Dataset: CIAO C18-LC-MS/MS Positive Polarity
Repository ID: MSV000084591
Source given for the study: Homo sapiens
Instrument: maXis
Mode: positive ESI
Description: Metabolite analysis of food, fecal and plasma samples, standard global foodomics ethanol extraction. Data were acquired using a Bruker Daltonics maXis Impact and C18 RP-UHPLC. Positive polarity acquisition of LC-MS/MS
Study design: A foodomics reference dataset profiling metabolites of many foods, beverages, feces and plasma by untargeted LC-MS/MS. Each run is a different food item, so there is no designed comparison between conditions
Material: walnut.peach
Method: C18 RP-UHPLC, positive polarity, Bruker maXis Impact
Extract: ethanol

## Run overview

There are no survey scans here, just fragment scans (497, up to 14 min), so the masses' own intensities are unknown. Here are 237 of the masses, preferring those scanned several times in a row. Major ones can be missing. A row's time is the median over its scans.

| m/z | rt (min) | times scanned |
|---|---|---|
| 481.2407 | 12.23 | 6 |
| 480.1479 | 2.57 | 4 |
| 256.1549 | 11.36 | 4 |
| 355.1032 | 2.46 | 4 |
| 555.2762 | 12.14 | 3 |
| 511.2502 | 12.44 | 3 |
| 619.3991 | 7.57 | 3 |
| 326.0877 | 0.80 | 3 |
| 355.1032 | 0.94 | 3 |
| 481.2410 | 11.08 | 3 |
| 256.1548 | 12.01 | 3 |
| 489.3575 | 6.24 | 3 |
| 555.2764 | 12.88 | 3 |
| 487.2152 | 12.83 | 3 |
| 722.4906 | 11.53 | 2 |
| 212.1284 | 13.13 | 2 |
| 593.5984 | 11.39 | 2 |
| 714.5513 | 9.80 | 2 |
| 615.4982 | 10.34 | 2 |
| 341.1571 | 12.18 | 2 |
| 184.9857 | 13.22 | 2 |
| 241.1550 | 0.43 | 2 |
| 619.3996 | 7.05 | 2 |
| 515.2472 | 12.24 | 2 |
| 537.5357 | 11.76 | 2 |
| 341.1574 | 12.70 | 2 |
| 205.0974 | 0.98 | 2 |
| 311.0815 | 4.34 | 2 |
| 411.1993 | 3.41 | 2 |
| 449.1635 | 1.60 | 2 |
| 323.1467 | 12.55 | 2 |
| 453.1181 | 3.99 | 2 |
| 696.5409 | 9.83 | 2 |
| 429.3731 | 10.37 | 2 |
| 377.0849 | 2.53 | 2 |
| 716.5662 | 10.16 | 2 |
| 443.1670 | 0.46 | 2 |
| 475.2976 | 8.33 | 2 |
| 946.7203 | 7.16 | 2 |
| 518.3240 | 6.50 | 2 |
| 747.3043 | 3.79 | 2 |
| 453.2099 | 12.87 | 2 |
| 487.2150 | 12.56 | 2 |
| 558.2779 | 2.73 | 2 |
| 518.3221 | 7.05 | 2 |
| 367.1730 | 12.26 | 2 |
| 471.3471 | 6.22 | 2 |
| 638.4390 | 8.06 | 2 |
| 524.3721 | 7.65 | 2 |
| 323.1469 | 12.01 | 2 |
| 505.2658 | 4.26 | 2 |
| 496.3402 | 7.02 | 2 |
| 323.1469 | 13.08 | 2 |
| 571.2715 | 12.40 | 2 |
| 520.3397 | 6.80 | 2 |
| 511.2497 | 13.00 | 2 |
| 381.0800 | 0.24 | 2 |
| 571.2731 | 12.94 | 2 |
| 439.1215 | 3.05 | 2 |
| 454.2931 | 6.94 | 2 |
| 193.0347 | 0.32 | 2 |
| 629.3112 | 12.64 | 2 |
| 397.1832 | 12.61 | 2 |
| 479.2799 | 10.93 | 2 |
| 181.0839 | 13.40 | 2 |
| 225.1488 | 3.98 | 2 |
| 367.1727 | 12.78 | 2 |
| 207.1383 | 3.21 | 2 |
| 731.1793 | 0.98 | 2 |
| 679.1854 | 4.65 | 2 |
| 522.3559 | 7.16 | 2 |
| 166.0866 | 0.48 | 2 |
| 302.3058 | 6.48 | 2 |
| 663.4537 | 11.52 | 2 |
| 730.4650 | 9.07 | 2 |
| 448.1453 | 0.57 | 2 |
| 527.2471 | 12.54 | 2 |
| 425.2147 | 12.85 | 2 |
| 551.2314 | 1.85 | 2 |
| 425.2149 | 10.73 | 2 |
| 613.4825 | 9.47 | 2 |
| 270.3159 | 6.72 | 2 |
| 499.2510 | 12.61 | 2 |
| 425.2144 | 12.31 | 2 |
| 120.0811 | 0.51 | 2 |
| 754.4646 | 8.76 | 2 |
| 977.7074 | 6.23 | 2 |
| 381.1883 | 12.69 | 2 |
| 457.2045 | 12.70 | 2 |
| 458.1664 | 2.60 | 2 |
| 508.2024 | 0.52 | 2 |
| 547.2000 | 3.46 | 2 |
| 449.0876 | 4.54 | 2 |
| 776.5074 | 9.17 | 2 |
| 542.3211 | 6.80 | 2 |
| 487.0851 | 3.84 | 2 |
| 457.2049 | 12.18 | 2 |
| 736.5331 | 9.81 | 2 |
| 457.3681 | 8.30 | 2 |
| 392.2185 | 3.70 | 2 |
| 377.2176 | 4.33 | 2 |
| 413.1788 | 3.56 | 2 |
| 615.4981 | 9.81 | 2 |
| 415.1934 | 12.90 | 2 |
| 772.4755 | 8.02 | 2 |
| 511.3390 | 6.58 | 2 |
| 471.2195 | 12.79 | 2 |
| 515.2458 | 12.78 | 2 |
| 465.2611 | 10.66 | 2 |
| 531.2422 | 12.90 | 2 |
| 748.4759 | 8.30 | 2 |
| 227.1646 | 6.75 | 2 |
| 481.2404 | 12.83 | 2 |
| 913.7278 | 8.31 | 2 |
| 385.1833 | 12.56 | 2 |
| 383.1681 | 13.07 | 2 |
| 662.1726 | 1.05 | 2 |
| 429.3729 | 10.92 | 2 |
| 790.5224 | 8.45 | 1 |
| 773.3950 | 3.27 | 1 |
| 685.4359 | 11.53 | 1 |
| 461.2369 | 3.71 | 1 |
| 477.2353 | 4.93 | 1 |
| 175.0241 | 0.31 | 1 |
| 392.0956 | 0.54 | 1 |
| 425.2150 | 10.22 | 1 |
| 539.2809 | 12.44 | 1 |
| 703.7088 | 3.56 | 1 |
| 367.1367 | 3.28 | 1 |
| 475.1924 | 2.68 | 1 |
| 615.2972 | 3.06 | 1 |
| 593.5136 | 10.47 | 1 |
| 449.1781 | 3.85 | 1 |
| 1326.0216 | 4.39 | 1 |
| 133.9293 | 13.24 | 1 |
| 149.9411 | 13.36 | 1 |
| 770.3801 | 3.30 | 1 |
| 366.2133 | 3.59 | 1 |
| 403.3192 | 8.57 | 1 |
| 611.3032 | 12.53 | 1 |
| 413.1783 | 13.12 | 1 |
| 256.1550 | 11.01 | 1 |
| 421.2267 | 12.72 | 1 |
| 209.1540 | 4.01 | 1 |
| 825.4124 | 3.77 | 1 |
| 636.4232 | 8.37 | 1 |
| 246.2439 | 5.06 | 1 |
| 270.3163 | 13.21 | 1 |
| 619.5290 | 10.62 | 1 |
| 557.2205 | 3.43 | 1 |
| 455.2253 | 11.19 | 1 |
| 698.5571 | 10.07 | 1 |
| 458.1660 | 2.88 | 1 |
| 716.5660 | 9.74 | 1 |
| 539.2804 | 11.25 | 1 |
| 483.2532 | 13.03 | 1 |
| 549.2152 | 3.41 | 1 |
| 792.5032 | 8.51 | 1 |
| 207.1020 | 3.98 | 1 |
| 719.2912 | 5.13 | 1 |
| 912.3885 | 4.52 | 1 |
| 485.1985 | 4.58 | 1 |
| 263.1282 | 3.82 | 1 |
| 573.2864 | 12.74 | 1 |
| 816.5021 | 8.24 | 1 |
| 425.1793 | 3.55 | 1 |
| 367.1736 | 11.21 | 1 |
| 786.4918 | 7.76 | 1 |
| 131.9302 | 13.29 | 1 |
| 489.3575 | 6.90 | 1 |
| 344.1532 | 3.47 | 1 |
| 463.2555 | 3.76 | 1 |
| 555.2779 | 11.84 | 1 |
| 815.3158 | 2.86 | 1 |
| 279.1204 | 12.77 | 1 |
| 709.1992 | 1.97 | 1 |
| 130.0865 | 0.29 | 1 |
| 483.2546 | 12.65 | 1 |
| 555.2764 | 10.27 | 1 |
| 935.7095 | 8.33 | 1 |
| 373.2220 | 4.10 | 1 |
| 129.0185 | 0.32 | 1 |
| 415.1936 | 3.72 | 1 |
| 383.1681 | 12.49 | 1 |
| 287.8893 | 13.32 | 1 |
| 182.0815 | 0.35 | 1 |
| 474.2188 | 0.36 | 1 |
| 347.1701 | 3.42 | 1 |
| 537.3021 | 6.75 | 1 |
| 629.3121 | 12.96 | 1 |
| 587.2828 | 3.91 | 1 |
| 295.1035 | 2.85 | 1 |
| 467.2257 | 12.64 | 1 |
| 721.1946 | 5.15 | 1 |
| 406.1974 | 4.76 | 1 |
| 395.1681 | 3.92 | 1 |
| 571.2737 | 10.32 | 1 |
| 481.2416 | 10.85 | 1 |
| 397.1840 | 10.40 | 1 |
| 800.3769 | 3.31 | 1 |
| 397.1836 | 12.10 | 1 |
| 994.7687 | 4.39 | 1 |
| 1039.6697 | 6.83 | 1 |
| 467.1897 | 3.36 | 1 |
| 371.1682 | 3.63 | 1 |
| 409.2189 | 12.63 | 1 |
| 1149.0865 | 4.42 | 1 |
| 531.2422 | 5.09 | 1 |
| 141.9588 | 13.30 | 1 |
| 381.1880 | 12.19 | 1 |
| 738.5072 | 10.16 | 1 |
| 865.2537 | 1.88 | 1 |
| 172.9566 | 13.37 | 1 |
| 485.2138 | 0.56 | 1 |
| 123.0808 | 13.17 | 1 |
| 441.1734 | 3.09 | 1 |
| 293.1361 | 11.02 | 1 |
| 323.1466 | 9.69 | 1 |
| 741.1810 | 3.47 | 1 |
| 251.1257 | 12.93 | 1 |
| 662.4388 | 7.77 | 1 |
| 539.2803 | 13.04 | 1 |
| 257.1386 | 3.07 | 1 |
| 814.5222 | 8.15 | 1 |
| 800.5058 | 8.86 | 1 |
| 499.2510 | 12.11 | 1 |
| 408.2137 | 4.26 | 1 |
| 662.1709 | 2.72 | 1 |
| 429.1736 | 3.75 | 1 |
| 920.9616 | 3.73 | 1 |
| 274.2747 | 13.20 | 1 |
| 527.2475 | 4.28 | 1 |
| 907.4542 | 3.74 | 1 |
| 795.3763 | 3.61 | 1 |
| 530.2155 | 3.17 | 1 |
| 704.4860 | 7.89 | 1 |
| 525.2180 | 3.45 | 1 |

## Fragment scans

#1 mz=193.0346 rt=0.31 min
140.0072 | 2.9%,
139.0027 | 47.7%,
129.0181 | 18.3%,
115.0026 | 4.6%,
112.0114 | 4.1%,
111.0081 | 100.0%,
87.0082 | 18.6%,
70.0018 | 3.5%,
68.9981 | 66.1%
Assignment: Neutral formula C6H8O7 ([M+H]+); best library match Citric acid, SMILES OC(CC(=O)O)(CC(=O)O)C(=O)O.
Peak assignments:
129.0181 C5H5O4+ (loss of CH2O2 + H2O)
115.0026 C4H3O4+ (loss of C2H6O3)
111.0081 C5H3O3+
87.0082 C3H3O3+ (loss of C3H6O4)
68.9981 C3HO2+ (loss of C3H8O5)

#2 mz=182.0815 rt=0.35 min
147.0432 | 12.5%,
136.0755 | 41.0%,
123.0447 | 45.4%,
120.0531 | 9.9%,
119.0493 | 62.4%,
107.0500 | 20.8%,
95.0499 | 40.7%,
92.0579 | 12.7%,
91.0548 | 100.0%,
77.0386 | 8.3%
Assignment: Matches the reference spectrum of Tyrosine. Formula C9H11NO3, ion [M+H]+, structure NC(Cc1ccc(O)cc1)C(=O)O. Compound class: Organic acids and derivatives / Carboxylic acids and derivatives.
Peak assignments:
136.0755 C8H10NO+ tyrosine immonium
119.0493 C8H7O+ (loss of CH5NO2)
107.0500 C7H7O+ hydroxybenzyl
95.0499 C6H7O+ (loss of C3H5NO2)
91.0548 C7H7+ benzyl/tropylium
77.0386 C6H5+ phenyl

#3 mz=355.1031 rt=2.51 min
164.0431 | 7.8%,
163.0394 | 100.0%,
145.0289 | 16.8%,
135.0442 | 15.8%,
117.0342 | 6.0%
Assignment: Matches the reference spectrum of Chlorogenic Acid. Formula C16H18O9, ion [M+H]+, structure O=C(C=Cc1ccc(O)c(O)c1)OC1CC(O)(C(=O)O)CC(O)C1O. Could also be Cryptochlorogenic acid (O=C(C=Cc1ccc(O)c(O)c1)OC1C(O)CC(O)(C(=O)O)CC1O). Compound class: Organic oxygen compounds > Organooxygen compounds.
Peak assignments:
163.0394 C9H7O3+ (loss of C7H12O6)
145.0289 C9H5O2+
135.0442 C8H7O2+
117.0342 C8H5O+

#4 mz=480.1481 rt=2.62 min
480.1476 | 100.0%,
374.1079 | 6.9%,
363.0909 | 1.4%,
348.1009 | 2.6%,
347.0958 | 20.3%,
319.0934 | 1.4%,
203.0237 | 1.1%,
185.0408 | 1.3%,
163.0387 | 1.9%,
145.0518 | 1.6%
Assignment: Level 3: C20H27NO11 | [M+Na]+ | amygdalin or isomer | N#CC(OC1OC(COC2OC(CO)C(O)C(O)C2O)C(O)C(O)C1O)c1ccccc1.
Peak assignments:
480.1476 precursor
363.0909 C12H20NaO11+ (loss of C8H7N)
347.0958 C12H20NaO10+ (loss of C8H7NO)

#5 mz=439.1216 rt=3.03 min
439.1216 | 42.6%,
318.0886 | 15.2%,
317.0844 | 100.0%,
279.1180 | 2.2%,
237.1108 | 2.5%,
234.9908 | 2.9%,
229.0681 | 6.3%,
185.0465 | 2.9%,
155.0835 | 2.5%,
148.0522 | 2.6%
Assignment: Tentatively O=C(OC1OC(COC2OCC(O)C(O)C2O)C(O)C(O)C1O)c1ccccc1 or a related isomer (C18H24O11, [M+Na]+). Confidence 0.51. Class: Organooxygen compounds.
Ranked candidates for C18H24O11 [M+Na]+:
O=C(OC1OC(COC2OCC(O)C(O)C2O)C(O)C(O)C1O)c1ccccc1 31%
Paeonicluside, O=Cc1ccccc1OC1OC(COC2OCC(O)C(O)C2O)C(O)C(O)C1O 5%
O=C(OC1OC(COC2OCC(O)(CO)C2O)C(O)C(O)C1O)c1ccccc1 (in silico) 4%
other 60%
Peak assignments:
439.1216 precursor
317.0844 C11H18NaO9+ (loss of C7H6O2)
229.0681 C8H14NaO6+

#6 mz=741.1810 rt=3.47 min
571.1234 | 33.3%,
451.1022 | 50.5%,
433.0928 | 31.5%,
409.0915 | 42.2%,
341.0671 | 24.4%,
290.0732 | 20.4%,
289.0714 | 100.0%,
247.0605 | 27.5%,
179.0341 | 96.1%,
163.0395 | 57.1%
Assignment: [M+H]+ of C39H32O15, probably cinchonain IIa, O=C1CC(c2ccc(O)c(O)c2)c2c(cc(O)c3c2OC(c2ccc(O)c(O)c2)C(O)C3c2c(O)cc(O)c3c2OC(c2ccc(O)c(O)c2)C(O)C3)O1. Confidence 0.73. Class: Flavonoids.
Ranked candidates for C39H32O15 [M+H]+:
cinchonain IIa, O=C1CC(c2ccc(O)c(O)c2)c2c(cc(O)c3c2OC(c2ccc(O)c(O)c2)C(O)C3c2c(O)cc(O)c3c2OC(c2ccc(O)c(O)c2)C(O)C3)O1 73%
other 27%
Peak assignments:
571.1234 C31H23O11+ (loss of C8H10O4)
451.1022 C24H19O9+
433.0928 C24H17O8+
409.0915 C22H17O8+
341.0671 C18H13O7+
289.0714 C15H13O6+
247.0605 C13H11O5+
179.0341 C9H7O4+
163.0395 C9H7O3+

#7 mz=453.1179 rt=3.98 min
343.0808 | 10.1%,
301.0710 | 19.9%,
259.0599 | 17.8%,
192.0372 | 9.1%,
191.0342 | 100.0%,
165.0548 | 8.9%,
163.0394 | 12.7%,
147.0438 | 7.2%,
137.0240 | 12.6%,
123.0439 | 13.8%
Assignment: Tentatively Cinchonain-Ib, O=C1CC(c2ccc(O)c(O)c2)c2c(cc(O)c3c2OC(c2ccc(O)c(O)c2)C(O)C3)O1 (C24H20O9, [M+H]+). Confidence 0.67. Class: Flavonoids.
Ranked candidates for C24H20O9 [M+H]+:
Cinchonain-Ib, O=C1CC(c2ccc(O)c(O)c2)c2c(cc(O)c3c2OC(c2ccc(O)c(O)c2)C(O)C3)O1 67%
cinchonain Id, O=C1CC(c2ccc(O)c(O)c2)c2c(O)cc3c(c2O1)CC(O)C(c1ccc(O)c(O)c1)O3 5%
O=C1CC(c2ccc(O)c(O)c2)c2c(cc3c(c2O)CC(O)C(c2ccc(O)c(O)c2)O3)O1 4%
other 24%
Peak assignments:
343.0808 C18H15O7+ (loss of C6H6O2)
301.0710 C16H13O6+ (loss of C8H8O3)
259.0599 C14H11O5+ (loss of C10H10O4)
191.0342 C10H7O4+
165.0548 C9H9O3+
163.0394 C9H7O3+
147.0438 C9H7O2+
137.0240 C7H5O3+

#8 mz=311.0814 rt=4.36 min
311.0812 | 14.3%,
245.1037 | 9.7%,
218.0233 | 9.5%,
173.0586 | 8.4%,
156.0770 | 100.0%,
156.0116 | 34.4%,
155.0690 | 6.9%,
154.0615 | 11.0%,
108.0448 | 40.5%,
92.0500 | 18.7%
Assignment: [M+H]+ of C12H14N4O4S, probably Sulfadimethoxine, COc1cc(NS(=O)(=O)c2ccc(N)cc2)nc(OC)n1. Confidence 0.79. Class: Benzene and substituted derivatives.
Ranked candidates for C12H14N4O4S [M+H]+:
Sulfadimethoxine, COc1cc(NS(=O)(=O)c2ccc(N)cc2)nc(OC)n1 79%
sulphamoprine, COc1cc(OC)nc(NS(=O)(=O)c2ccc(N)cc2)n1 9%
Sulfadoxine, COc1ncnc(NS(=O)(=O)c2ccc(N)cc2)c1OC 5%
other 7%
Peak assignments:
311.0812 precursor
245.1037 C12H13N4O2+ (loss of H2O2S)
218.0233 C6H8N3O4S+ (loss of C6H7N)
156.0770 C6H10N3O2+ (loss of C6H5NO2S)
156.0116 C6H6NO2S+ (loss of C6H9N3O2)
154.0615 C6H8N3O2+ (loss of C6H7NO2S)
108.0448 C6H6NO+
92.0500 C6H6N+

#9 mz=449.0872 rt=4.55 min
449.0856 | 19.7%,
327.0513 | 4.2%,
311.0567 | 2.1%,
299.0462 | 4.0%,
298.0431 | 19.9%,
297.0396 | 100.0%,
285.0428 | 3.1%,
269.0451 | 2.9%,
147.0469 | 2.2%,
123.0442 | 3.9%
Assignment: [M+H]+ of C24H16O9, probably Mururin A, O=c1cc2oc3cc4c(c5oc(O)cc(c2cc1O)c35)CC(O)C(c1ccc(O)c(O)c1)O4. Confidence 0.78. Class: Flavonoids.
Ranked candidates for C24H16O9 [M+H]+:
Mururin A, O=c1cc2oc3cc4c(c5oc(O)cc(c2cc1O)c35)CC(O)C(c1ccc(O)c(O)c1)O4 78%
other 22%
Peak assignments:
449.0856 precursor
327.0513 C17H11O7+ (loss of C7H6O2)
297.0396 C16H9O6+ (loss of C8H8O3)

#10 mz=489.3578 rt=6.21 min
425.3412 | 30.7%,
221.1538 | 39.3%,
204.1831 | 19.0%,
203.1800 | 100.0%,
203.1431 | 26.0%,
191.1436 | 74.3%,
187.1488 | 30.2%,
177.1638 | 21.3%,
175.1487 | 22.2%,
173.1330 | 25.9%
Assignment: Tentatively bayogenin, CC1(C)CCC2(C(=O)O)CCC3(C)C(=CCC4C5(C)CC(O)C(O)C(C)(CO)C5CCC43C)C2C1 or a related isomer (C30H48O5, [M+H]+). Confidence 0.60.
Ranked candidates for C30H48O5 [M+H]+:
bayogenin, CC1(C)CCC2(C(=O)O)CCC3(C)C(=CCC4C5(C)CC(O)C(O)C(C)(CO)C5CCC43C)C2C1 34%
Asiatic Acid, CC1CCC2(C(=O)O)CCC3(C)C(=CCC4C5(C)CC(O)C(O)C(C)(CO)C5CCC43C)C2C1C 21%
CC1CCC2(C(=O)O)CCC3(C)C(=CCC4C5(CO)CC(O)C(O)C(C)(C)C5CCC43C)C2C1C 3%
other 42%
Peak assignments:
425.3412 C29H45O2+ (loss of CH2O2 + H2O)
221.1538 C14H21O2+
203.1800 C15H23+
203.1431 C14H19O+
191.1436 C13H19O+
187.1488 C14H19+
177.1638 C13H21+
175.1487 C13H19+
173.1330 C13H17+

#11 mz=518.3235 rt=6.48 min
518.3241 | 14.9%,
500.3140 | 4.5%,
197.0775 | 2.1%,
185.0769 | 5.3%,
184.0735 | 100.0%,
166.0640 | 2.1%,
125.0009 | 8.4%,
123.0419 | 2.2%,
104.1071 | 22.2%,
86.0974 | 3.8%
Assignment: LPC 18:3, C26H48NO7P, [M+H]+; lysophosphatidylcholine by its class-specific fragments.
Peak assignments:
518.3241 precursor
500.3140 C26H47NO6P+ (loss of H2O)
184.0735 C5H15NO4P+
125.0009 C2H6O4P+
104.1071 C5H14NO+

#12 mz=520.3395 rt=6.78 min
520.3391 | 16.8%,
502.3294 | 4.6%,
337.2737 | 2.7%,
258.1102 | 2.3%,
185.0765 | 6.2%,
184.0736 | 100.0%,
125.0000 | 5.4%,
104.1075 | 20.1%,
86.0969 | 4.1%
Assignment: Level 3: LPC 18:2 | C26H50NO7P | [M+H]+. The chain is known only by its carbons and double bonds.
Peak assignments:
520.3391 precursor
502.3294 C26H49NO6P+ (loss of H2O)
184.0736 C5H15NO4P+
125.0000 C2H6O4P+
104.1075 C5H14NO+
86.0969 C5H12N+

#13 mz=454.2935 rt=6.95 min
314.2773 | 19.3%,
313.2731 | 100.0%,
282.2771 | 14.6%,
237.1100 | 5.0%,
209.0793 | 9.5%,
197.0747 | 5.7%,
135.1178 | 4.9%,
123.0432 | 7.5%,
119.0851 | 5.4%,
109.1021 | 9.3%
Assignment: lysophosphatidylethanolamine; LPE 16:0; C21H44NO7P; [M+H]+.
Peak assignments:
313.2731 C19H37O3+ (loss of C2H8NO4P)
135.1178 C10H15+
119.0851 C9H11+
109.1021 C8H13+

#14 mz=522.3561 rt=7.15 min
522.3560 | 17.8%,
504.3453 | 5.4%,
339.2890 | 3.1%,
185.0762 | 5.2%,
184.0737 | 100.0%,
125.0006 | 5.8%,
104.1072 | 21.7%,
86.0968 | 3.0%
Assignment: Fragments are those of a lysophosphatidylcholine. Mass fits LPC 18:1, C26H52NO7P, as [M+H]+. The chain is known only by its carbons and double bonds.
Peak assignments:
522.3560 precursor
504.3453 C26H51NO6P+ (loss of H2O)
184.0737 C5H15NO4P+
125.0006 C2H6O4P+
104.1072 C5H14NO+

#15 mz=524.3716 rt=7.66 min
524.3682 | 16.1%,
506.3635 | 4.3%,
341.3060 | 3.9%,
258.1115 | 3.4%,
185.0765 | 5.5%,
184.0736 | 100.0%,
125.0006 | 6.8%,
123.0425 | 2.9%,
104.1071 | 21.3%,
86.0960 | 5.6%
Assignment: LPC 18:0, C26H54NO7P, [M+H]+; lysophosphatidylcholine by its class-specific fragments.
Peak assignments:
524.3682 precursor
506.3635 C26H53NO6P+ (loss of H2O)
184.0736 C5H15NO4P+
125.0006 C2H6O4P+
104.1071 C5H14NO+
86.0960 C5H12N+

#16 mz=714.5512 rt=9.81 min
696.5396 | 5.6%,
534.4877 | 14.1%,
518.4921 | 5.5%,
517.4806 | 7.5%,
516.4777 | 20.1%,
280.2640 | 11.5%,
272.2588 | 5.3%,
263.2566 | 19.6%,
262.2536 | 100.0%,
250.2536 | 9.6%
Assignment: Tentatively the lipid HexCer 34:2;O3 (C40H75NO9, [M+H]+). Confidence 0.53.
Peak assignments:
696.5396 C40H74NO8+ (loss of H2O)
534.4877 C34H64NO3+ (loss of C6H12O6)
516.4777 C34H62NO2+ (loss of C6H14O7)
280.2640 C18H34NO+
272.2588 C16H34NO2+
262.2536 C18H32N+
250.2536 C17H32N+

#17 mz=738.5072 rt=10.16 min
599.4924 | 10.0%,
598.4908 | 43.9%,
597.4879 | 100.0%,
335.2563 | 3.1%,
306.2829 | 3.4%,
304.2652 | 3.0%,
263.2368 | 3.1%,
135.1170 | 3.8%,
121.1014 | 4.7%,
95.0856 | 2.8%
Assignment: [M+H]+ of PE 36:5, C41H72NO8P (rule-based lipid annotation). Sum composition; the individual chains are not resolved.
Peak assignments:
121.1014 C9H13+

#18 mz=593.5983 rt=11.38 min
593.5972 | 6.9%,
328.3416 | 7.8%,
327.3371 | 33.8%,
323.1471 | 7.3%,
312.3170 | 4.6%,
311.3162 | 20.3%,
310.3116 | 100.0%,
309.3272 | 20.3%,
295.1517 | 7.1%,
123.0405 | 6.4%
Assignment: Tentatively CCCCCCCCCCCCCCCCCC(=O)NCCNC(=O)CCCCCCCCCCCCCCCCC or a related isomer (C38H76N2O2, [M+H]+). A better scan would help confirm this. Confidence 0.63.
Peak assignments:
593.5972 precursor
327.3371 C20H43N2O+
310.3116 C20H40NO+
309.3272 C20H41N2+

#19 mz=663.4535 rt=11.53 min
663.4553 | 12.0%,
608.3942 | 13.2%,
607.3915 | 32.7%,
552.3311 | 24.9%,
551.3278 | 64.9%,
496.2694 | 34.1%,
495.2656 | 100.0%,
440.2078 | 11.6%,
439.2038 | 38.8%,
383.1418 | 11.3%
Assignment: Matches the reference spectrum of Tris(2,4-di-tert-butylphenyl)phosphate. Formula C42H63O4P, ion [M+H]+, structure CC(C)(C)c1ccc(OP(=O)(Oc2ccc(C(C)(C)C)cc2C(C)(C)C)Oc2ccc(C(C)(C)C)cc2C(C)(C)C)c(C(C)(C)C)c1.
Peak assignments:
663.4553 precursor
607.3915 C38H56O4P+ (loss of C4H8)
551.3278 C34H48O4P+ (loss of C8H16)
495.2656 C30H40O4P+ (loss of C12H24)
439.2038 C26H32O4P+
383.1418 C22H24O4P+

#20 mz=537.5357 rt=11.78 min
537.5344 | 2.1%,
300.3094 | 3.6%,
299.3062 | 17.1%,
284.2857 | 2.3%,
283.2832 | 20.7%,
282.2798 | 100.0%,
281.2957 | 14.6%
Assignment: Tentatively N-[2-(hexadecanoylamino)ethyl]hexadecanamide, CCCCCCCCCCCCCCCC(=O)NCCNC(=O)CCCCCCCCCCCCCCC or a related isomer (C34H68N2O2, [M+H]+). Confidence 0.68. Class: Fatty Acyls.
Peak assignments:
537.5344 precursor
299.3062 C18H39N2O+
282.2798 C18H36NO+
281.2957 C18H37N2+

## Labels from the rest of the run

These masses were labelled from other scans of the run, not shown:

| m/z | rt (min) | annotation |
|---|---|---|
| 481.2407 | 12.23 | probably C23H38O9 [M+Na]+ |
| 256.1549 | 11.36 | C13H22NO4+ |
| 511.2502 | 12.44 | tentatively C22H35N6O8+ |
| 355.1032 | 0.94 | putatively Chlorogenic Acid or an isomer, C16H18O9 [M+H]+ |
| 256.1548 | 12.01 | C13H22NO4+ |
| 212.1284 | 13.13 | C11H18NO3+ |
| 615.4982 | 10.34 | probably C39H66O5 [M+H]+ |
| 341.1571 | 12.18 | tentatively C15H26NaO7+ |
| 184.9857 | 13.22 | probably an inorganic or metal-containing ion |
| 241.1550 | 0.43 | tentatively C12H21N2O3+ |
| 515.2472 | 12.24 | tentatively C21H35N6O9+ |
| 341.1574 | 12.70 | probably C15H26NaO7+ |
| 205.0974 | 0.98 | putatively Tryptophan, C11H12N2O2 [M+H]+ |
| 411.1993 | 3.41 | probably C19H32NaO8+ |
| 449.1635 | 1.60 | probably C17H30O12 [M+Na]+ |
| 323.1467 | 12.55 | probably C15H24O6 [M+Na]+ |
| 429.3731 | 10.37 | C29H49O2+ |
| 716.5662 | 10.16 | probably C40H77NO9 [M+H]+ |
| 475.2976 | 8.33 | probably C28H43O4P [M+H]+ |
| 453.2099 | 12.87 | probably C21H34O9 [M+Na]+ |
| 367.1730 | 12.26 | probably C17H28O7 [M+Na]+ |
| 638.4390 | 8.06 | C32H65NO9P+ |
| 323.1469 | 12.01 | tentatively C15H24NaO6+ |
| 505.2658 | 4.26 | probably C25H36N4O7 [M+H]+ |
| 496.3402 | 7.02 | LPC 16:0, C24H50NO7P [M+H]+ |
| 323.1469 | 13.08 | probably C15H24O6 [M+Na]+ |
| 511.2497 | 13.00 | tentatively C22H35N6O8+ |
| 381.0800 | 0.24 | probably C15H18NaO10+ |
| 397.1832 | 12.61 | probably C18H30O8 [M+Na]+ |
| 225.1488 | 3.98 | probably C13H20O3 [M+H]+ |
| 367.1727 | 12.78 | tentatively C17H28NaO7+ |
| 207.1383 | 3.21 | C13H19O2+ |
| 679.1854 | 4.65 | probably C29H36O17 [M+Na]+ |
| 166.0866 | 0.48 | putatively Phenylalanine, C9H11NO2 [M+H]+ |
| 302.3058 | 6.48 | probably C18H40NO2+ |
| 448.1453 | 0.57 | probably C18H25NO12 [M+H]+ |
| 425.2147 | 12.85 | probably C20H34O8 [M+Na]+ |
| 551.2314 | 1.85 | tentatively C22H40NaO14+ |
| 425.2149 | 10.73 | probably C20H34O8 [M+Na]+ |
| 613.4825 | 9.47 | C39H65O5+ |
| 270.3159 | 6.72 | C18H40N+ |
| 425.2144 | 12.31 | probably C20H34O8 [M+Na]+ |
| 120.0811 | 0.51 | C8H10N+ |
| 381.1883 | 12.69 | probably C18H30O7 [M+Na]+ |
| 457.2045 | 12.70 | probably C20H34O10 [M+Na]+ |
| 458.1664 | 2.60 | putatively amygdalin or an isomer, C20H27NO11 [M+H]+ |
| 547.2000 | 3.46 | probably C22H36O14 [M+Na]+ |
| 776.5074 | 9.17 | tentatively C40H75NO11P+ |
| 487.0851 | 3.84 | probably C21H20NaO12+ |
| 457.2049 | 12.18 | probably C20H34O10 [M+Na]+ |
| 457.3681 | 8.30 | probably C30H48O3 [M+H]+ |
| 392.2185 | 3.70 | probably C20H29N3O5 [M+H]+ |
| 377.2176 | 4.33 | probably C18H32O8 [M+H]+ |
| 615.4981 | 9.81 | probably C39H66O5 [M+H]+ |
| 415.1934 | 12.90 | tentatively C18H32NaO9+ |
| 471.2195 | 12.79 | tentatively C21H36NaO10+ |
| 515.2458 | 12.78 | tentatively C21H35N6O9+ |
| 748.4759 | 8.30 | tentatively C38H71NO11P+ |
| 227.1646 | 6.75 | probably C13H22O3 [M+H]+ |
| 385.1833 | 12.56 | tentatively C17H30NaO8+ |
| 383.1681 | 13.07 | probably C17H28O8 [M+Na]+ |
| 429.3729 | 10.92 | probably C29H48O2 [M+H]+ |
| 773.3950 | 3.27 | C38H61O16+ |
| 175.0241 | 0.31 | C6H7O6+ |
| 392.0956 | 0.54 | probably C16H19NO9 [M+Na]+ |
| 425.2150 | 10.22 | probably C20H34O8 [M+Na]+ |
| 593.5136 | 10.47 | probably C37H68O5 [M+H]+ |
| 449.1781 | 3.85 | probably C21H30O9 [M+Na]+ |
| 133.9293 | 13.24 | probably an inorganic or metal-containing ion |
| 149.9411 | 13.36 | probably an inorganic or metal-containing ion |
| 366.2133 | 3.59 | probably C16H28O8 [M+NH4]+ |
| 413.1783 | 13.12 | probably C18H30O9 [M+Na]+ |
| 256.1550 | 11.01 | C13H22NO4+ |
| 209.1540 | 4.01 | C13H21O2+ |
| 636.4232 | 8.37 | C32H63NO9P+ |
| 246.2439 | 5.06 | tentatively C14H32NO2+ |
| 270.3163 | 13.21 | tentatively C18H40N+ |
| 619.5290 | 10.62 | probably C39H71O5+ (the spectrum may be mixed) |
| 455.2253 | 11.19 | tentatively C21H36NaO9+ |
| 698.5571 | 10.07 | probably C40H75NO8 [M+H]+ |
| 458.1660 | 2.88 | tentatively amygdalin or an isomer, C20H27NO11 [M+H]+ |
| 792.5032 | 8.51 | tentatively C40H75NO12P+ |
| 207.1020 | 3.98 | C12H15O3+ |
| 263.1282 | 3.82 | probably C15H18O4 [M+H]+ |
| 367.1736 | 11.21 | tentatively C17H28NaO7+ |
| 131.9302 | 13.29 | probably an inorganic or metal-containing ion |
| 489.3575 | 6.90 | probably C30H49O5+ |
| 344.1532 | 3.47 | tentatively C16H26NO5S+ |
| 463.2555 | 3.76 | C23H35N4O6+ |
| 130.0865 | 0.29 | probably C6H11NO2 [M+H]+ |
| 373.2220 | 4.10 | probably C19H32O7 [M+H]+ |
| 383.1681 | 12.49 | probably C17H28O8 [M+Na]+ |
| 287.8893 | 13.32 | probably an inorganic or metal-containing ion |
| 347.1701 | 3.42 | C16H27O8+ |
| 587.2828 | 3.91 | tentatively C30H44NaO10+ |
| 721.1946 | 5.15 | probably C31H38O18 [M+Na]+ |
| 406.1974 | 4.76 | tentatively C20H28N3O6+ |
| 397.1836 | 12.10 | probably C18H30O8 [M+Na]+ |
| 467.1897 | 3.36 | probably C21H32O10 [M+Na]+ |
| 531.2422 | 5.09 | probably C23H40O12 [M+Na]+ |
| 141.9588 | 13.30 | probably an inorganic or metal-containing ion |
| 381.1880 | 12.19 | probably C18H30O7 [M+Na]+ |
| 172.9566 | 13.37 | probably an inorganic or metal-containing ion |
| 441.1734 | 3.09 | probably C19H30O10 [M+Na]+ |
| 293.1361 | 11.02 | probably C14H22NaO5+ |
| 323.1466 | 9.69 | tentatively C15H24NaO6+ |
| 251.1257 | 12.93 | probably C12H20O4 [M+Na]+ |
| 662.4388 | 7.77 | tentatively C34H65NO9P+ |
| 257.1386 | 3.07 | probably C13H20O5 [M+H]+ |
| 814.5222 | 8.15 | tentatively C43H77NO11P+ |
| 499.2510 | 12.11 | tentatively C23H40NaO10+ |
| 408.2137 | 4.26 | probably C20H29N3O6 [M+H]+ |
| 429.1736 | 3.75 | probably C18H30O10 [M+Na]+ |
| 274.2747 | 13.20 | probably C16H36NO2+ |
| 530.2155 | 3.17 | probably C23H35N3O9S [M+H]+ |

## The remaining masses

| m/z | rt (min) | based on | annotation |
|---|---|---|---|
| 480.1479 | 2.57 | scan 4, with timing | probably [M+Na]+ of the molecule that gives 458.1664 (putatively amygdalin or an isomer) |
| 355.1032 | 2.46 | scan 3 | putatively Chlorogenic Acid or an isomer, C16H18O9 [M+H]+ |
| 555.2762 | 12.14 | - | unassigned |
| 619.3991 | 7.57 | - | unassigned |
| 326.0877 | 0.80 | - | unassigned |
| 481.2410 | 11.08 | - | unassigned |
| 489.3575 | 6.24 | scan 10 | tentatively bayogenin or an isomer, C30H48O5 [M+H]+ |
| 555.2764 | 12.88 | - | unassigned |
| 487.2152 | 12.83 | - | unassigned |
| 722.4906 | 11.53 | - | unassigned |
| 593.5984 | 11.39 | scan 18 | tentatively CCCCCCCCCCCCCCCCCC(=O)NCCNC(=O)CCCCCCCCCCCCCCCCC or an isomer, C38H76N2O2 [M+H]+, usually a lab contaminant |
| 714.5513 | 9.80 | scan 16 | tentatively HexCer 34:2;O3, C40H75NO9 [M+H]+ |
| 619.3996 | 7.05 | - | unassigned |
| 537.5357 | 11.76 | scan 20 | tentatively N-[2-(hexadecanoylamino)ethyl]hexadecanamide or an isomer, C34H68N2O2 [M+H]+, usually a lab contaminant |
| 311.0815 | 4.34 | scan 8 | likely Sulfadimethoxine, C12H14N4O4S [M+H]+, often an added standard |
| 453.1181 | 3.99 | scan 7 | tentatively Cinchonain-Ib, C24H20O9 [M+H]+ |
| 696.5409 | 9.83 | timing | probably [M+H-H2O]+ of the molecule that gives 714.5513 (tentatively HexCer 34:2;O3) |
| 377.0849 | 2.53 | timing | probably [M+Na]+ of the molecule that gives 355.1032 (putatively Chlorogenic Acid or an isomer) |
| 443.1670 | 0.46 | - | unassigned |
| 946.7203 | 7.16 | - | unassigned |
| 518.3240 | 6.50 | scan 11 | LPC 18:3, C26H48NO7P [M+H]+ |
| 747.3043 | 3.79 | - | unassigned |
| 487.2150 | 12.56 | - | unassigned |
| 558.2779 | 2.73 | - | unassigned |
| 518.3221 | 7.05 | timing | probably [M+Na]+ of the molecule that gives 496.3402 (LPC 16:0) |
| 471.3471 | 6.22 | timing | probably [M+H-H2O]+ of the molecule that gives 489.3575 (tentatively bayogenin or an isomer) |
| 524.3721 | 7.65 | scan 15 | LPC 18:0, C26H54NO7P [M+H]+ |
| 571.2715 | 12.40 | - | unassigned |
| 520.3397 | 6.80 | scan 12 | LPC 18:2, C26H50NO7P [M+H]+ |
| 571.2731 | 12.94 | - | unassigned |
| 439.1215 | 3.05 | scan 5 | tentatively O=C(OC1OC(COC2OCC(O)C(O)C2O)C(O)C(O)C1O)c1ccccc1 or an isomer, C18H24O11 [M+Na]+ |
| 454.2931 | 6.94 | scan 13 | LPE 16:0, C21H44NO7P [M+H]+ |
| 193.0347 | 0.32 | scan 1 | putatively Citric acid, C6H8O7 [M+H]+ |
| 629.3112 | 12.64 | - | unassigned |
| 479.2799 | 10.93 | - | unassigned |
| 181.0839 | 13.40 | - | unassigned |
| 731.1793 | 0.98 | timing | probably [2M+Na]+ of the molecule that gives 355.1032 (putatively Chlorogenic Acid or an isomer) |
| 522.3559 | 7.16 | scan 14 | LPC 18:1, C26H52NO7P [M+H]+ |
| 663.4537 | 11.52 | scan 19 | putatively Tris(2,4-di-tert-butylphenyl)phosphate, C42H63O4P [M+H]+, usually a lab contaminant |
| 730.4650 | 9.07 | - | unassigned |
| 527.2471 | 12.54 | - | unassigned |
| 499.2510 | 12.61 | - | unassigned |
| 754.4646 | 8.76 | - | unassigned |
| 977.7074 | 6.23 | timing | probably [2M+H]+ of the molecule that gives 489.3575 (tentatively bayogenin or an isomer) |
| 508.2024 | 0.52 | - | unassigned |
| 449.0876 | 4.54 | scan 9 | likely Mururin A, C24H16O9 [M+H]+ |
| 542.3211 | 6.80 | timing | probably [M+Na]+ of the molecule that gives 520.3397 (LPC 18:2) |
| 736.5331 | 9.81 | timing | probably [M+Na]+ of the molecule that gives 714.5513 (tentatively HexCer 34:2;O3) |
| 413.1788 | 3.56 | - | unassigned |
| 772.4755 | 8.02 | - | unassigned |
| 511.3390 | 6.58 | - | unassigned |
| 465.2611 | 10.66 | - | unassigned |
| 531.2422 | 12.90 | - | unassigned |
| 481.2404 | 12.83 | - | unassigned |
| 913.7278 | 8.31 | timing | probably [2M+H]+ of the molecule that gives 457.3681 (C30H48O3) |
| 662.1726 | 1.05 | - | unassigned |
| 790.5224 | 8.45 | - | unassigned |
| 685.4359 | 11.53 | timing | probably [M+Na]+ of the molecule that gives 663.4537 (putatively Tris(2,4-di-tert-butylphenyl)phosphate), usually a lab contaminant |
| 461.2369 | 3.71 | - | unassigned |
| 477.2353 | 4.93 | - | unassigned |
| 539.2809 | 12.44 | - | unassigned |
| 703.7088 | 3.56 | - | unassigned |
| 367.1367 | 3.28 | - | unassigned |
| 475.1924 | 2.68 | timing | probably [M+NH4]+ of the molecule that gives 458.1664 (putatively amygdalin or an isomer) |
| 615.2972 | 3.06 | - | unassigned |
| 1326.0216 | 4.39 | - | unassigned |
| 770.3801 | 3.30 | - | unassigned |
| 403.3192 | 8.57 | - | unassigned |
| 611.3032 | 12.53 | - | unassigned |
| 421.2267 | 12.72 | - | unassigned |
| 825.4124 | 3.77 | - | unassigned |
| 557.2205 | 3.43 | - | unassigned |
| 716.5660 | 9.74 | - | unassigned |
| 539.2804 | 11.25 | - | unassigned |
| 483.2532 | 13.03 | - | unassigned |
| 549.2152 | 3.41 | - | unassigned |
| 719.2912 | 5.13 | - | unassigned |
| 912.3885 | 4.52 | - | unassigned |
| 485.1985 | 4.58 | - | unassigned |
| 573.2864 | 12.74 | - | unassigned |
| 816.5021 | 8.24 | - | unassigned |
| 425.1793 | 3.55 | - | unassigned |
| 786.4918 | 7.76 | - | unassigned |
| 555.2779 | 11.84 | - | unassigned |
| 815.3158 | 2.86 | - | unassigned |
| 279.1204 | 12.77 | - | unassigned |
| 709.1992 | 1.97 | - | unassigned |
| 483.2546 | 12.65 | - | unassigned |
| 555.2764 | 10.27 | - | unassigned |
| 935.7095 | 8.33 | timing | probably [2M+Na]+ of the molecule that gives 457.3681 (C30H48O3) |
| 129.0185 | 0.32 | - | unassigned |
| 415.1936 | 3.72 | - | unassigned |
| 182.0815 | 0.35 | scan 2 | putatively Tyrosine, C9H11NO3 [M+H]+ |
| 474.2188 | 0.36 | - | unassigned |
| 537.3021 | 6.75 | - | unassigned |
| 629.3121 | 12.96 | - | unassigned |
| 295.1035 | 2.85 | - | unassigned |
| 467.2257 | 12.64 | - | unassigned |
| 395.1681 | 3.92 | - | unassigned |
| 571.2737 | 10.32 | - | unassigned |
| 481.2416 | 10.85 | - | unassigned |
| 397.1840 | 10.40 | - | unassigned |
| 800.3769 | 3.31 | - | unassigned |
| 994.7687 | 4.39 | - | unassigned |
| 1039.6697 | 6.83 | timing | probably [2M+H]+ of the molecule that gives 520.3397 (LPC 18:2) |
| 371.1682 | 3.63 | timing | probably [M+Na]+ of the molecule that gives 366.2133 (C16H28O8) |
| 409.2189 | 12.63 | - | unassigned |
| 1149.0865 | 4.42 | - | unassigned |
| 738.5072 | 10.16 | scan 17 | PE 36:5, C41H72NO8P [M+H]+ |
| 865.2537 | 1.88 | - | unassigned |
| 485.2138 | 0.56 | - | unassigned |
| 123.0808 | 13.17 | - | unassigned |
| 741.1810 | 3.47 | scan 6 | likely cinchonain IIa, C39H32O15 [M+H]+ |
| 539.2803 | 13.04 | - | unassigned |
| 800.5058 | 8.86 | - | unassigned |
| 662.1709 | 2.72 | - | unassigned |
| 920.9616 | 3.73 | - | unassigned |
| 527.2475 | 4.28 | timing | probably [M+Na]+ of the molecule that gives 505.2658 (C25H36N4O7) |
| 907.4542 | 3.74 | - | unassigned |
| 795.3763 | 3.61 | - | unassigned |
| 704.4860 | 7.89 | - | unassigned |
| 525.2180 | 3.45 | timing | probably [M+H]+ of the molecule that gives 547.2000 (C22H36O14) |

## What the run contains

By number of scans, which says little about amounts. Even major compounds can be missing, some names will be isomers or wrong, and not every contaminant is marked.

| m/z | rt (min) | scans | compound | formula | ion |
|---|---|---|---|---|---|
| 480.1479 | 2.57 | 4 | putatively amygdalin or an isomer | C20H27NO11 | probably [M+Na]+ |
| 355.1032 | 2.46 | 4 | putatively Chlorogenic Acid or an isomer | C16H18O9 | [M+H]+ |
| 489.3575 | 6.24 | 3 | tentatively bayogenin or an isomer | C30H48O5 | [M+H]+ |
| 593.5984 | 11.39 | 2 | tentatively CCCCCCCCCCCCCCCCCC(=O)NCCNC(=O)CCCCCCCCCCCCCCCCC or an isomer, usually a lab contaminant | C38H76N2O2 | [M+H]+ |
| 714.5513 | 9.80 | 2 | tentatively HexCer 34:2;O3 | C40H75NO9 | [M+H]+ |
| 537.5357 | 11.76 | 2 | tentatively N-[2-(hexadecanoylamino)ethyl]hexadecanamide or an isomer, usually a lab contaminant | C34H68N2O2 | [M+H]+ |
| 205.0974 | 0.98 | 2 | putatively Tryptophan | C11H12N2O2 | [M+H]+ |
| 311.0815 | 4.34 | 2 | likely Sulfadimethoxine, often an added standard | C12H14N4O4S | [M+H]+ |
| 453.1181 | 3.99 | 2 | tentatively Cinchonain-Ib | C24H20O9 | [M+H]+ |
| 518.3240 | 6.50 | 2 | LPC 18:3 | C26H48NO7P | [M+H]+ |
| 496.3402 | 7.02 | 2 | LPC 16:0 | C24H50NO7P | [M+H]+ |
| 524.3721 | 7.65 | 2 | LPC 18:0 | C26H54NO7P | [M+H]+ |
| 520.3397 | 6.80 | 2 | LPC 18:2 | C26H50NO7P | [M+H]+ |
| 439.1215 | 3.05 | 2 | tentatively O=C(OC1OC(COC2OCC(O)C(O)C2O)C(O)C(O)C1O)c1ccccc1 or an isomer | C18H24O11 | [M+Na]+ |
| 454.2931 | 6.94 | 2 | LPE 16:0 | C21H44NO7P | [M+H]+ |
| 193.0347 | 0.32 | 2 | putatively Citric acid | C6H8O7 | [M+H]+ |
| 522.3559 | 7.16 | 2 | LPC 18:1 | C26H52NO7P | [M+H]+ |
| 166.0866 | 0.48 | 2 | putatively Phenylalanine | C9H11NO2 | [M+H]+ |
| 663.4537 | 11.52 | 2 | putatively Tris(2,4-di-tert-butylphenyl)phosphate, usually a lab contaminant | C42H63O4P | [M+H]+ |
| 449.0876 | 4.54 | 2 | likely Mururin A | C24H16O9 | [M+H]+ |
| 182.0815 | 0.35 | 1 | putatively Tyrosine | C9H11NO3 | [M+H]+ |
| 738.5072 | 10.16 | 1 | PE 36:5 | C41H72NO8P | [M+H]+ |
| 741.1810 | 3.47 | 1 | likely cinchonain IIa | C39H32O15 | [M+H]+ |